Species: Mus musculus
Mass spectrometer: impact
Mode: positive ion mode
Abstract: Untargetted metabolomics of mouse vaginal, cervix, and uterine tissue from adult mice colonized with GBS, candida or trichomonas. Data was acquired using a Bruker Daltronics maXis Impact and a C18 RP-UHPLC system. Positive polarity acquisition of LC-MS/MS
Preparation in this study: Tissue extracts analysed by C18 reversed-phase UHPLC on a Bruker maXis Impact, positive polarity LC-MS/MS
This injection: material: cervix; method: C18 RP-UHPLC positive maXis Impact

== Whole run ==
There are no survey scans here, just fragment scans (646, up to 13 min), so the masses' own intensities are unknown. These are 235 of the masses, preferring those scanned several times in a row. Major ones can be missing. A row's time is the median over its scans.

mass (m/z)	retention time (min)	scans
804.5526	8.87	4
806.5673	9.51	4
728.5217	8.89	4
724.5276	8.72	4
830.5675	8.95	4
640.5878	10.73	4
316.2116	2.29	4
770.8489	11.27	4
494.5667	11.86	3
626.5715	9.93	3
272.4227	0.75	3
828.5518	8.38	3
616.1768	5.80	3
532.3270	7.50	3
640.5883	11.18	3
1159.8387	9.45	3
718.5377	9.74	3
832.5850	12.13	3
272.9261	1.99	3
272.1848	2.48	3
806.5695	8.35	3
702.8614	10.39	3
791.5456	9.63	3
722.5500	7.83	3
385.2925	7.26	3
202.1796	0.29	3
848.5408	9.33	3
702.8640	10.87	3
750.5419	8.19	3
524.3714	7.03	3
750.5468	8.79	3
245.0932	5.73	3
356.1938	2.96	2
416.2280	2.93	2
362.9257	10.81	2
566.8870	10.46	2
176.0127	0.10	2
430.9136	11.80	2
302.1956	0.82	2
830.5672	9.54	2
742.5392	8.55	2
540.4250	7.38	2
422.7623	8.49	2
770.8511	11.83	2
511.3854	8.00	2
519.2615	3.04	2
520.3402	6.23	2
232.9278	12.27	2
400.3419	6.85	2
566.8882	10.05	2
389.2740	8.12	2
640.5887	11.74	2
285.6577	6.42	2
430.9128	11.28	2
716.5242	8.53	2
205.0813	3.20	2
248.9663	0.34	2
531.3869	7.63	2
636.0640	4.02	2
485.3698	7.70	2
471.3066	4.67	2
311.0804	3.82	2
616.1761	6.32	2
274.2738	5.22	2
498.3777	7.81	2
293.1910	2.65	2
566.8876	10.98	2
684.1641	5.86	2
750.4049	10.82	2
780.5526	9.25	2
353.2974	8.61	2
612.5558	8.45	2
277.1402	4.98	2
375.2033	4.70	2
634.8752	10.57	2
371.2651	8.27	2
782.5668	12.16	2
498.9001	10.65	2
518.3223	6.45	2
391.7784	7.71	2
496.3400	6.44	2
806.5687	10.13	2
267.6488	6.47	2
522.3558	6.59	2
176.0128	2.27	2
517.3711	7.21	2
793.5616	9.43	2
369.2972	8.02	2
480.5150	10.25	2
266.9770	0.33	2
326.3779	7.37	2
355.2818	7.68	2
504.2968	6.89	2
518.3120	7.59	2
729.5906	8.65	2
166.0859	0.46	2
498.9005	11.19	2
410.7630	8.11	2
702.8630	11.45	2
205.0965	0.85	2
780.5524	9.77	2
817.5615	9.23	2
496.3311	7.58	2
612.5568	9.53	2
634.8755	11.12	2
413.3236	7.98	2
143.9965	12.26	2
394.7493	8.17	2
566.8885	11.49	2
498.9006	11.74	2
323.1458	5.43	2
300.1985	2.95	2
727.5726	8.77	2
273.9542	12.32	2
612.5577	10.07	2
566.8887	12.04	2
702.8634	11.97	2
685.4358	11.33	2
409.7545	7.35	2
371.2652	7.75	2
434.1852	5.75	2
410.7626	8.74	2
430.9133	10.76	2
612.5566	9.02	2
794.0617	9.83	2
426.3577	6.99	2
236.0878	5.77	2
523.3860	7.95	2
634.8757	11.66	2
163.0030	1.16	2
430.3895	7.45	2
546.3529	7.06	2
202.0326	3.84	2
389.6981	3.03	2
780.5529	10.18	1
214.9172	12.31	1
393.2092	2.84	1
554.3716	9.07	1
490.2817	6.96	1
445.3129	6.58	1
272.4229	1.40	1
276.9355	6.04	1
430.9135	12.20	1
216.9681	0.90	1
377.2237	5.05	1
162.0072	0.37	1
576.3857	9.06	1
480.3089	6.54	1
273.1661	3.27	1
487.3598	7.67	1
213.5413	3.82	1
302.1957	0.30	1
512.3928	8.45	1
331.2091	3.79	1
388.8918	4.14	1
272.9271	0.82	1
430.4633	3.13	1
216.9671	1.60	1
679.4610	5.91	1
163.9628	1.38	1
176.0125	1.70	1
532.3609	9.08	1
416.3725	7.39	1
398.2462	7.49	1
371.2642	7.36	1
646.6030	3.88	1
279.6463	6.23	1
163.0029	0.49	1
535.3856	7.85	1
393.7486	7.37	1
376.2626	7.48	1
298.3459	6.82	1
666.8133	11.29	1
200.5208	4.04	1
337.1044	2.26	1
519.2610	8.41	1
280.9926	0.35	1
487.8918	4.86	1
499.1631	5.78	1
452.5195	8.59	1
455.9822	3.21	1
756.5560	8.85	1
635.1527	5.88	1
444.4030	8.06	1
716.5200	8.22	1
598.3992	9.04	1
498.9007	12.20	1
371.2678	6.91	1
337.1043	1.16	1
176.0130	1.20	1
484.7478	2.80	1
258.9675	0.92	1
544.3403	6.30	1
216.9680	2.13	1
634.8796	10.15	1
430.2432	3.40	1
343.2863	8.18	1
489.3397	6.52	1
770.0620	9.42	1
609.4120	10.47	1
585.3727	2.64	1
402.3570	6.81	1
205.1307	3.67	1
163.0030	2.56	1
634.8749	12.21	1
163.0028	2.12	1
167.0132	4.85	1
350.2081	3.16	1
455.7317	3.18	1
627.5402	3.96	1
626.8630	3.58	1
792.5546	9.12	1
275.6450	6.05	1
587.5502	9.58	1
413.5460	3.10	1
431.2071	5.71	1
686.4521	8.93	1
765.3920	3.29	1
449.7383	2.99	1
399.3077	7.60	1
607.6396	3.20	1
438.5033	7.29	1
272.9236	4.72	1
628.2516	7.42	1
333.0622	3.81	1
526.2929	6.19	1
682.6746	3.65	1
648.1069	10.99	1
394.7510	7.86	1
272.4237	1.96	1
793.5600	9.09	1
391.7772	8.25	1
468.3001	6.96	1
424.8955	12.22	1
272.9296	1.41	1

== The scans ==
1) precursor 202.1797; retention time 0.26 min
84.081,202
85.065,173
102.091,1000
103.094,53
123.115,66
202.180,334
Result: [M+H]+ of 4-Hydroxy-1-(2-hydroxyethyl)-2,2,6,6-tetramethylpiperidine (C11H23NO2); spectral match. CC1(C)CC(O)CC(C)(C)N1CCO.
Peak assignments:
  m/z 202.180 C11H24NO2+ (precursor)
  m/z 123.115 C9H15+
  m/z 102.091 C5H12NO+
  m/z 85.065 C5H9O+
  m/z 84.081 C5H10N+ tetrahydropyridinium (piperidine type)

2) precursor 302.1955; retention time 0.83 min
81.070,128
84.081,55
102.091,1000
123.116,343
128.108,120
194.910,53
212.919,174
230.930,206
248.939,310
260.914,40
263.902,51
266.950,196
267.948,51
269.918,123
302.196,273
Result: Tentatively CC1(C)CC(OC(=O)CCC(=O)O)CC(C)(C)N1CCO (C15H27NO5, [M+H]+). Confidence 0.63.
Structure candidates for C15H27NO5 [M+H]+, most likely first:
  63% CC1(C)CC(OC(=O)CCC(=O)O)CC(C)(C)N1CCO
  5% CCON1C(C)(C)CC(OC(=O)CCC(=O)O)CC1(C)C
  32% not listed
Peak assignments:
  m/z 302.196 C15H28NO5+ (precursor)
  m/z 128.108 C7H14NO+
  m/z 123.116 C9H15+
  m/z 102.091 C5H12NO+
  m/z 84.081 C5H10N+
  m/z 81.070 C6H9+

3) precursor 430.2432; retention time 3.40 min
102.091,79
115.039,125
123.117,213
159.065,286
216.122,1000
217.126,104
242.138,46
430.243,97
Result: [M+H]+ of C21H35NO8, probably COC(=O)CCC(=O)OCCN1C(C)(C)CC(OC(=O)CCC(=O)OC)CC1(C)C. Confidence 0.78.
Structure candidates for C21H35NO8 [M+H]+, most likely first:
  78% COC(=O)CCC(=O)OCCN1C(C)(C)CC(OC(=O)CCC(=O)OC)CC1(C)C
  22% not listed
Peak assignments:
  m/z 430.243 C21H36NO8+ (precursor)
  m/z 242.138 C12H20NO4+
  m/z 216.122 C10H18NO4+
  m/z 159.065 C7H11O4+ from *CCOC(=O)CCC(=O)OC
  m/z 123.117 C9H15+
  m/z 115.039 C5H7O3+ from *C(=O)CCC(=O)OC
  m/z 102.091 C5H12NO+

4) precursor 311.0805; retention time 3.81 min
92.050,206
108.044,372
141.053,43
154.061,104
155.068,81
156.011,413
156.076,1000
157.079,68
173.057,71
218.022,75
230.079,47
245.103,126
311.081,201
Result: [M+H]+ of C12H14N4O4S, probably Sulfadimethoxine, COc1cc(NS(=O)(=O)c2ccc(N)cc2)nc(OC)n1. Confidence 0.79.
Structure candidates for C12H14N4O4S [M+H]+, most likely first:
  79% Sulfadimethoxine, COc1cc(NS(=O)(=O)c2ccc(N)cc2)nc(OC)n1
  9% sulphamoprine, COc1cc(OC)nc(NS(=O)(=O)c2ccc(N)cc2)n1
  5% Sulfadoxine, COc1ncnc(NS(=O)(=O)c2ccc(N)cc2)c1OC
  7% not listed
Peak assignments:
  m/z 311.081 C12H15N4O4S+ (precursor)
  m/z 245.103 C12H13N4O2+ loss of H2O2S
  m/z 218.022 C6H8N3O4S+ from *S(=O)(=O)Nc1cc(OC)nc(OC)n1
  m/z 156.076 C6H10N3O2+ from *Nc1cc(OC)nc(OC)n1
  m/z 156.011 C6H6NO2S+ from *S(=O)(=O)c1ccc(N)cc1
  m/z 154.061 C6H8N3O2+ from *Nc1cc(OC)nc(OC)n1
  m/z 108.044 C6H6NO+
  m/z 92.050 C6H6N+ from *c1ccc(N)cc1

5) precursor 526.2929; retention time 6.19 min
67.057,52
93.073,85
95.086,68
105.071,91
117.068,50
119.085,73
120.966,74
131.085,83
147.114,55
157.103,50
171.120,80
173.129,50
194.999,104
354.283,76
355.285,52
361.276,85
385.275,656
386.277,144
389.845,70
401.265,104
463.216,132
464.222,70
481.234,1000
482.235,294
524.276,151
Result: lysophosphatidylethanolamine; LPE 22:6; C27H44NO7P; [M+H]+.
Peak assignments:
  m/z 481.234 C25H38O7P+ loss of C2H7N
  m/z 464.222 C24H35NO6P+
  m/z 385.275 C25H37O3+
  m/z 355.285 C21H39O4+
  m/z 131.085 C10H11+
  m/z 119.085 C9H11+
  m/z 105.071 C8H9+
  m/z 95.086 C7H11+

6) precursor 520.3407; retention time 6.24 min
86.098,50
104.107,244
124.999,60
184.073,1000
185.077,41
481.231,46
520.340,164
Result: LPC 18:2, C26H50NO7P, [M+H]+; lysophosphatidylcholine by its class-specific fragments.
Peak assignments:
  m/z 520.340 C26H51NO7P+ (precursor)
  m/z 184.073 C5H15NO4P+
  m/z 124.999 C2H6O4P+
  m/z 104.107 C5H14NO+

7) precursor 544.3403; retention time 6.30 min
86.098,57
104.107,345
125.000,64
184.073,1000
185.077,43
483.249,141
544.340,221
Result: Likely the lipid LPC 20:4 (C28H50NO7P, [M+H]+). Confidence 0.87.
Peak assignments:
  m/z 544.340 C28H51NO7P+ (precursor)
  m/z 184.073 C5H15NO4P+
  m/z 125.000 C2H6O4P+
  m/z 104.107 C5H14NO+

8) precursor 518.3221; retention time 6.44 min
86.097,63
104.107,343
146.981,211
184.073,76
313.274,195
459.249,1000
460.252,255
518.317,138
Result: Level 3: C24H50NO7P | [M+Na]+ | LPC 16:0 or isomer.
Peak assignments:
  m/z 518.317 C24H50NNaO7P+ (precursor)
  m/z 459.249 C21H41NaO7P+ loss of C3H9N
  m/z 313.274 C19H37O3+
  m/z 146.981 C2H5NaO4P+
  m/z 104.107 C5H14NO+
  m/z 86.097 C5H12N+

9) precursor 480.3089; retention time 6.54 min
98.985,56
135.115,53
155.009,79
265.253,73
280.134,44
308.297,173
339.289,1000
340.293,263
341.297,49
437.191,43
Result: [M+H]+ of LPE 18:1, C23H46NO7P (rule-based lipid annotation).
Peak assignments:
  m/z 339.289 C21H39O3+
  m/z 265.253 C18H33O+
  m/z 155.009 C3H8O5P+
  m/z 98.985 H4O4P+

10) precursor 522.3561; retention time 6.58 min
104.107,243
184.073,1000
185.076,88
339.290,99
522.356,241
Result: lysophosphatidylcholine; LPC 18:1; C26H52NO7P; [M+H]+.
Peak assignments:
  m/z 522.356 C26H53NO7P+ (precursor)
  m/z 339.290 C21H39O3+
  m/z 184.073 C5H15NO4P+
  m/z 104.107 C5H14NO+

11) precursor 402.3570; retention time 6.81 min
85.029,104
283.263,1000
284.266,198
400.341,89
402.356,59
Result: [M]+ of C23H48NO4; a weak lead is 2-hexadecanoyloxyethyl-bis(2-hydroxyethyl)-methylazanium, CCCCCCCCCCCCCCCC(=O)OCC[N+](C)(CCO)CCO or something close to it. Confidence 0.70.
Peak assignments:
  m/z 402.356 C23H48NO4+ (precursor)
  m/z 283.263 C18H35O2+
  m/z 85.029 C4H5O2+

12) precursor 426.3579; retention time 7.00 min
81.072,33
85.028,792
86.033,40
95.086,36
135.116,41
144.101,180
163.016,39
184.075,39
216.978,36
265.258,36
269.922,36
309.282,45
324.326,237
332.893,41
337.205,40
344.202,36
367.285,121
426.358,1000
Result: acylcarnitine; CAR 18:1; C25H47NO4; [M+H]+.
Peak assignments:
  m/z 426.358 C25H48NO4+ (precursor)
  m/z 367.285 C22H39O4+ loss of C3H9N
  m/z 324.326 C21H42NO+
  m/z 144.101 C7H14NO2+
  m/z 135.116 C10H15+
  m/z 95.086 C7H11+
  m/z 85.028 C4H5O2+

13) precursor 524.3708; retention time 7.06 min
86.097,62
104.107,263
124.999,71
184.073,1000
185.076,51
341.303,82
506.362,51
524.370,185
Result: Level 3: LPC 18:0 | C26H54NO7P | [M+H]+.
Peak assignments:
  m/z 524.370 C26H55NO7P+ (precursor)
  m/z 506.362 C26H53NO6P+ loss of H2O
  m/z 341.303 C21H41O3+
  m/z 184.073 C5H15NO4P+
  m/z 124.999 C2H6O4P+
  m/z 104.107 C5H14NO+
  m/z 86.097 C5H12N+

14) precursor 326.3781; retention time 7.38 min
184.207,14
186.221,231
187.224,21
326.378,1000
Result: [M]+ of C22H48N: Didecyl-dimethylammonium, CCCCCCCCCC[N+](C)(C)CCCCCCCCCC, or an isomer much like it. Confidence 0.96.
Peak assignments:
  m/z 326.378 C22H48N+ (precursor)
  m/z 186.221 C12H28N+
  m/z 184.207 C12H26N+

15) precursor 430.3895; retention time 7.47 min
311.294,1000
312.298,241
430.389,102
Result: [M]+ of C25H52NO4; a weak lead is bis(2-hydroxyethyl)-methyl-(2-octadecanoyloxyethyl)azanium, CCCCCCCCCCCCCCCCCC(=O)OCC[N+](C)(CCO)CCO or something close to it. Confidence 0.62.
Peak assignments:
  m/z 430.389 C25H52NO4+ (precursor)
  m/z 311.294 C20H39O2+

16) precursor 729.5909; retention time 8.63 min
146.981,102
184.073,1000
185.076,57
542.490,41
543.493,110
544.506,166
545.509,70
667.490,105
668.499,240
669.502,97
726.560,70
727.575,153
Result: A weak lead: SM 36:2;O2, C41H81N2O6P, [M+H]+. Confidence 0.61.
Peak assignments:
  m/z 544.506 C36H66NO2+
  m/z 184.073 C5H15NO4P+

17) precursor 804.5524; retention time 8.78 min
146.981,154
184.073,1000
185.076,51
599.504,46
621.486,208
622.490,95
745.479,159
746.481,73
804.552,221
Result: [M+H]+ of PC 38:7, C46H78NO8P. Confidence 0.94.
Peak assignments:
  m/z 804.552 C46H79NO8P+ (precursor)
  m/z 745.479 C43H70O8P+ loss of C3H9N
  m/z 599.504 C39H67O4+
  m/z 184.073 C5H15NO4P+

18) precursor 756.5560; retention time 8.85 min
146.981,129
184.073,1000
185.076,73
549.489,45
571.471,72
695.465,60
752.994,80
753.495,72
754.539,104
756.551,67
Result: [M+H]+ of PC 34:3, C42H78NO8P. Confidence 0.94.
Peak assignments:
  m/z 756.551 C42H79NO8P+ (precursor)
  m/z 571.471 C37H63O4+
  m/z 549.489 C35H65O4+
  m/z 184.073 C5H15NO4P+

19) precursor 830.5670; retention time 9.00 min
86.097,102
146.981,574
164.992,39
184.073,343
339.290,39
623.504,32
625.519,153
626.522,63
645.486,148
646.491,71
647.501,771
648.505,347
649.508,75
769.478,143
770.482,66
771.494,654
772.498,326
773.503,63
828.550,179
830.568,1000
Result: [M+Na]+ of PC 38:5, C46H82NO8P. Confidence 0.94.
Peak assignments:
  m/z 830.568 C46H82NNaO8P+ (precursor)
  m/z 771.494 C43H73NaO8P+ loss of C3H9N
  m/z 339.290 C21H39O3+
  m/z 164.992 C2H7NaO5P+
  m/z 146.981 C2H5NaO4P+
  m/z 86.097 C5H12N+

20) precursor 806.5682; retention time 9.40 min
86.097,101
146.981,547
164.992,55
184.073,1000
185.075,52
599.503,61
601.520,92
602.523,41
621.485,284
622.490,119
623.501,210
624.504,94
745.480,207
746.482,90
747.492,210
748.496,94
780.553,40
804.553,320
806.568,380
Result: Ion C46H81NO8P+, likely [M+H]+ of C46H80NO8P; structure open. Confidence 0.91. Class: Glycerophospholipids.
Peak assignments:
  m/z 806.568 C46H81NO8P+ (precursor)
  m/z 780.553 C44H79NO8P+ loss of C2H2
  m/z 747.492 C43H72O8P+ loss of C3H9N
  m/z 601.520 C39H69O4+
  m/z 599.503 C39H67O4+
  m/z 184.073 C5H15NO4P+
  m/z 86.097 C5H12N+

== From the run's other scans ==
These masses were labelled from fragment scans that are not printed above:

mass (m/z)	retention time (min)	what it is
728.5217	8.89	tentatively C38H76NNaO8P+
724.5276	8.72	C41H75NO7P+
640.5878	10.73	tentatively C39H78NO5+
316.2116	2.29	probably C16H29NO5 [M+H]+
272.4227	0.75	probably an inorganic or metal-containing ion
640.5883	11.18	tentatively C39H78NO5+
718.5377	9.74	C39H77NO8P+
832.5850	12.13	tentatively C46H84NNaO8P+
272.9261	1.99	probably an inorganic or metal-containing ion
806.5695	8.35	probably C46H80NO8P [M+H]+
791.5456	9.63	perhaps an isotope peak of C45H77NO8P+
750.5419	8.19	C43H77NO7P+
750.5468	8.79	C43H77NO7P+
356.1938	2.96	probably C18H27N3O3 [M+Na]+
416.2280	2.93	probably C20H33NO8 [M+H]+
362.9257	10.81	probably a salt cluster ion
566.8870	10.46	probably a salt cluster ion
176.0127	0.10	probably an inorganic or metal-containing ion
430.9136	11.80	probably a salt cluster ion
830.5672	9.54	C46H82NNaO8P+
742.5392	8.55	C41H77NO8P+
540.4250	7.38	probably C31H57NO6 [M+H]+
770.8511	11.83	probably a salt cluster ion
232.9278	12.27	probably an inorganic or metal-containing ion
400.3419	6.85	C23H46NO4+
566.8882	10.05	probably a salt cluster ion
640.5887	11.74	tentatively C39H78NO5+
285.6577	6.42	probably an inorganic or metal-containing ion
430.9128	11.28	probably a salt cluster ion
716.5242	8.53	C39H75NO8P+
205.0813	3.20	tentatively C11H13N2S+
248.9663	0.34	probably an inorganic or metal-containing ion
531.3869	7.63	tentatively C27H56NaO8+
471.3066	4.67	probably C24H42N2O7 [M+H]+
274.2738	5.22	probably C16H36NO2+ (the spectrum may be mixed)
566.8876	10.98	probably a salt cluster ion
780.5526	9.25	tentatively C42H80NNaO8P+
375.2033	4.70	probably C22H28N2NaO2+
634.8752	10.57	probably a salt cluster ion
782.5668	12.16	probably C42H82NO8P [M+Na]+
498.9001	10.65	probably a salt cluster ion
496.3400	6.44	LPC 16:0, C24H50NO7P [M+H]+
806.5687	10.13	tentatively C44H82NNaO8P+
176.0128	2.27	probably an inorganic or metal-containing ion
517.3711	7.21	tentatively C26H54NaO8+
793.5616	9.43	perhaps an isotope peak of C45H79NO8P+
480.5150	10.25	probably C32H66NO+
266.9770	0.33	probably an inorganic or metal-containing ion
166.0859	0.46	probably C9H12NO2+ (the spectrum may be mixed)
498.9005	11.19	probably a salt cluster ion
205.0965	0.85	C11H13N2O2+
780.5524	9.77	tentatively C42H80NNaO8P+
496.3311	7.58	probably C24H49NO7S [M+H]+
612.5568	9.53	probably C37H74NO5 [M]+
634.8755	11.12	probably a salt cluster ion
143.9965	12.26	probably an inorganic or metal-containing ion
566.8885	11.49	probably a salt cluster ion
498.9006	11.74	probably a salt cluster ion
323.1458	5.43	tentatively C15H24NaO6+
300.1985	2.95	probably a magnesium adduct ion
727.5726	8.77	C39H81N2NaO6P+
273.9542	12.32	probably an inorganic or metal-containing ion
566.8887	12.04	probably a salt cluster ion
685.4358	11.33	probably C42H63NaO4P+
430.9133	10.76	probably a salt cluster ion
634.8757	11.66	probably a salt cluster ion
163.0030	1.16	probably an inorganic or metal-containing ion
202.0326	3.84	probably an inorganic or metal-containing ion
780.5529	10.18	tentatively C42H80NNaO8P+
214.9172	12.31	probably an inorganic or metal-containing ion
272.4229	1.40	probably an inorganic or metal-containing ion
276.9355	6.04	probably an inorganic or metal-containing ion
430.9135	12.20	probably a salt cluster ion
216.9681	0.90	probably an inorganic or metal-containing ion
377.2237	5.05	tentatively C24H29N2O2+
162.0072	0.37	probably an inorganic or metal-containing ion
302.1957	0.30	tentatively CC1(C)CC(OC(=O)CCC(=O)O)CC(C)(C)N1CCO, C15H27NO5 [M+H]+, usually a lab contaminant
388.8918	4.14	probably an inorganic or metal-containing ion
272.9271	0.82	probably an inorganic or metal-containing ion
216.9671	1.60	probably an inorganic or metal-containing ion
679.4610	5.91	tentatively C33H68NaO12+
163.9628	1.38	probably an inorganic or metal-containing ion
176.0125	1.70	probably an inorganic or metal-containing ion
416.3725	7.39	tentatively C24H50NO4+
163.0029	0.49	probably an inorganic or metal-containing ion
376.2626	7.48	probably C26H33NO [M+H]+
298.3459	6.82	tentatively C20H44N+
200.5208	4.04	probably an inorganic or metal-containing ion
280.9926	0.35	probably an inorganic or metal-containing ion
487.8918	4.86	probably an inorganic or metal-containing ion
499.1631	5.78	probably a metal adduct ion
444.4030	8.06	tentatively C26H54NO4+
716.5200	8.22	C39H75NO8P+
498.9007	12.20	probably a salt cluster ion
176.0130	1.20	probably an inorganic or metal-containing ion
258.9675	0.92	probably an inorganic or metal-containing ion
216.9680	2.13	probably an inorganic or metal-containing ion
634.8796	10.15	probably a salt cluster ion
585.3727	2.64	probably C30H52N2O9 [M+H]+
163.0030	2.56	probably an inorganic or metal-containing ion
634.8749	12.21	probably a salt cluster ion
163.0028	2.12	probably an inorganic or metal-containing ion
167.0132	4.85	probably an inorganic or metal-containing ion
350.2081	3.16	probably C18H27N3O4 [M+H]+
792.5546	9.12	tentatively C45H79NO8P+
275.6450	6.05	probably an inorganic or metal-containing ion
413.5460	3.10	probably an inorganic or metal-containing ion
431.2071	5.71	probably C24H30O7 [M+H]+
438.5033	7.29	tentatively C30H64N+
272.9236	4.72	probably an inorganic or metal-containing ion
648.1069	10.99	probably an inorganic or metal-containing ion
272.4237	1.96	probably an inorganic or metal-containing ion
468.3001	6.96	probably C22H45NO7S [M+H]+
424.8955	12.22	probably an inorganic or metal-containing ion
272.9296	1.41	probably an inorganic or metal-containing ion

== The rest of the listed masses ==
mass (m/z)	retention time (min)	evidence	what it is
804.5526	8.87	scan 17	PC 38:7, C46H78NO8P [M+H]+
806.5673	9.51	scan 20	probably C46H80NO8P [M+H]+
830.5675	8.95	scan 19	PC 38:5, C46H82NO8P [M+Na]+
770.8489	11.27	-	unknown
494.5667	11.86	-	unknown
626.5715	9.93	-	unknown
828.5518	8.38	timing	probably [M+Na]+ of the molecule that gives 806.5695 (C46H80NO8P)
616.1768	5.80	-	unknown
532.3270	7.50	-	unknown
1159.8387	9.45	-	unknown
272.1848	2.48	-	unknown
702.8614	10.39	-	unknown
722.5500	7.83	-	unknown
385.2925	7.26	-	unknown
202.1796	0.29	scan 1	putatively 4-Hydroxy-1-(2-hydroxyethyl)-2,2,6,6-tetramethylpiperidine, C11H23NO2 [M+H]+, usually a lab contaminant
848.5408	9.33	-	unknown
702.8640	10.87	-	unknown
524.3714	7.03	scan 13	LPC 18:0, C26H54NO7P [M+H]+
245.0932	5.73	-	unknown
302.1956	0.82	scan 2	tentatively CC1(C)CC(OC(=O)CCC(=O)O)CC(C)(C)N1CCO, C15H27NO5 [M+H]+, usually a lab contaminant
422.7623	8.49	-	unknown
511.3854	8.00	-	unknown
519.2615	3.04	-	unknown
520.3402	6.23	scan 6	LPC 18:2, C26H50NO7P [M+H]+
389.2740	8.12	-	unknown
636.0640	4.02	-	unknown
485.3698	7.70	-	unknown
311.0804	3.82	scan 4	likely Sulfadimethoxine, C12H14N4O4S [M+H]+, often an added standard
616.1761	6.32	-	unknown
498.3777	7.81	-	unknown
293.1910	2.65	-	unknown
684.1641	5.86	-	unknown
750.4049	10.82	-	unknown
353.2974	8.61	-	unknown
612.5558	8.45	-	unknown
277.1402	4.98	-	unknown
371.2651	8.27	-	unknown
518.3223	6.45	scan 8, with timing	probably [M+Na]+ of the molecule that gives 496.3400 (LPC 16:0)
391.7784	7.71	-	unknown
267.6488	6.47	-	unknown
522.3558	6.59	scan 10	LPC 18:1, C26H52NO7P [M+H]+
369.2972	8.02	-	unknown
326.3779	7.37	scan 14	Didecyl-dimethylammonium or an isomer, C22H48N [M]+, usually a lab contaminant
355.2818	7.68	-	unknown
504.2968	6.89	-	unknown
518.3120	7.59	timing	probably [M+Na]+ of the molecule that gives 496.3311 (C24H49NO7S)
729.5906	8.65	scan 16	tentatively SM 36:2;O2, C41H81N2O6P [M+H]+
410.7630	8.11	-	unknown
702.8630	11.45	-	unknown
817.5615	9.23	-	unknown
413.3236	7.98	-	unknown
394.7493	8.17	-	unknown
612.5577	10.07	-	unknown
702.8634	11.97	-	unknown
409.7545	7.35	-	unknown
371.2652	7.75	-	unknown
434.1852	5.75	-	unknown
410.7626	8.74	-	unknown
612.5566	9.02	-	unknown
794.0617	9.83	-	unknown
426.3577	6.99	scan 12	CAR 18:1, C25H47NO4 [M+H]+
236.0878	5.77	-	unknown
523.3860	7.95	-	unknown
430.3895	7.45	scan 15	tentatively bis(2-hydroxyethyl)-methyl-(2-octadecanoyloxyethyl)azanium or an isomer, C25H52NO4 [M]+, usually a lab contaminant
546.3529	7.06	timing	probably [M+Na]+ of the molecule that gives 524.3714 (LPC 18:0)
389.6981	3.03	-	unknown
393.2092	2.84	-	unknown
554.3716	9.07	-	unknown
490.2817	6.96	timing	probably [M+Na]+ of the molecule that gives 468.3001 (C22H45NO7S)
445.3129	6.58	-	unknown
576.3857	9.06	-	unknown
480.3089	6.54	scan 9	LPE 18:1, C23H46NO7P [M+H]+
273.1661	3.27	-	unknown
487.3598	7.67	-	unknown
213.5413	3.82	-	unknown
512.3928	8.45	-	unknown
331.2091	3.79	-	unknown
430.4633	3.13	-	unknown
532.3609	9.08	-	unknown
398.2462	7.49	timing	probably [M+Na]+ of the molecule that gives 376.2626 (C26H33NO)
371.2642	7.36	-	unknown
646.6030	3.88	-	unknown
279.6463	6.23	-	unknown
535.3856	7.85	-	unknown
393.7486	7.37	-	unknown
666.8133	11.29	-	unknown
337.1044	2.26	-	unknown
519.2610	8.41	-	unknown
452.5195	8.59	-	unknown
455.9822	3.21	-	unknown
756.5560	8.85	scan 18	PC 34:3, C42H78NO8P [M+H]+
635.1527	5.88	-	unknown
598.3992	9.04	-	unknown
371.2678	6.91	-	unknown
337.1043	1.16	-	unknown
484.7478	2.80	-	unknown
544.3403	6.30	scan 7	likely LPC 20:4, C28H50NO7P [M+H]+
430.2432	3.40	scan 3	likely COC(=O)CCC(=O)OCCN1C(C)(C)CC(OC(=O)CCC(=O)OC)CC1(C)C, C21H35NO8 [M+H]+, usually a lab contaminant
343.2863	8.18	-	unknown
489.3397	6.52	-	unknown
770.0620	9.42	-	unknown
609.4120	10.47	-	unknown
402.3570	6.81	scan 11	tentatively 2-hexadecanoyloxyethyl-bis(2-hydroxyethyl)-methylazanium or an isomer, C23H48NO4 [M]+, usually a lab contaminant
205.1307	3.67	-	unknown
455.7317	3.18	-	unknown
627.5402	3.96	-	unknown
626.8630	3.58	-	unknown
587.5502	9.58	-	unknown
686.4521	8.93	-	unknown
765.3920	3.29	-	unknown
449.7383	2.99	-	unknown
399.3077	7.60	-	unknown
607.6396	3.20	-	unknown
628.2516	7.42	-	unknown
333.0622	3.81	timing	probably [M+Na]+ of the molecule that gives 311.0804 (likely Sulfadimethoxine), often an added standard
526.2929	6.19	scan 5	LPE 22:6, C27H44NO7P [M+H]+
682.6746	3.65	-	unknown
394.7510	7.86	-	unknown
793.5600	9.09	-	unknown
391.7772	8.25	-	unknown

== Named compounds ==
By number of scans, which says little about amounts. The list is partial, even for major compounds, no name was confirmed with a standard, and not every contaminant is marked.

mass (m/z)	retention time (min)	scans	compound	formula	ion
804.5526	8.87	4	PC 38:7	C46H78NO8P	[M+H]+
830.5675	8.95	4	PC 38:5	C46H82NO8P	[M+Na]+
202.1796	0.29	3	putatively 4-Hydroxy-1-(2-hydroxyethyl)-2,2,6,6-tetramethylpiperidine, usually a lab contaminant	C11H23NO2	[M+H]+
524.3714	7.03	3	LPC 18:0	C26H54NO7P	[M+H]+
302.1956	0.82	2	tentatively CC1(C)CC(OC(=O)CCC(=O)O)CC(C)(C)N1CCO, usually a lab contaminant	C15H27NO5	[M+H]+
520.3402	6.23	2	LPC 18:2	C26H50NO7P	[M+H]+
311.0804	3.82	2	likely Sulfadimethoxine, often an added standard	C12H14N4O4S	[M+H]+
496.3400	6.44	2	LPC 16:0	C24H50NO7P	[M+H]+
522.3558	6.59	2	LPC 18:1	C26H52NO7P	[M+H]+
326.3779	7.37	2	Didecyl-dimethylammonium or an isomer, usually a lab contaminant	C22H48N	[M]+
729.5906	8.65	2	tentatively SM 36:2;O2	C41H81N2O6P	[M+H]+
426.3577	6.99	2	CAR 18:1	C25H47NO4	[M+H]+
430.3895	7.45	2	tentatively bis(2-hydroxyethyl)-methyl-(2-octadecanoyloxyethyl)azanium or an isomer, usually a lab contaminant	C25H52NO4	[M]+
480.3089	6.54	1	LPE 18:1	C23H46NO7P	[M+H]+
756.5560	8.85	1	PC 34:3	C42H78NO8P	[M+H]+
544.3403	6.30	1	likely LPC 20:4	C28H50NO7P	[M+H]+
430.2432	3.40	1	likely COC(=O)CCC(=O)OCCN1C(C)(C)CC(OC(=O)CCC(=O)OC)CC1(C)C, usually a lab contaminant	C21H35NO8	[M+H]+
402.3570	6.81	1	tentatively 2-hexadecanoyloxyethyl-bis(2-hydroxyethyl)-methylazanium or an isomer, usually a lab contaminant	C23H48NO4	[M]+
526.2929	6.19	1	LPE 22:6	C27H44NO7P	[M+H]+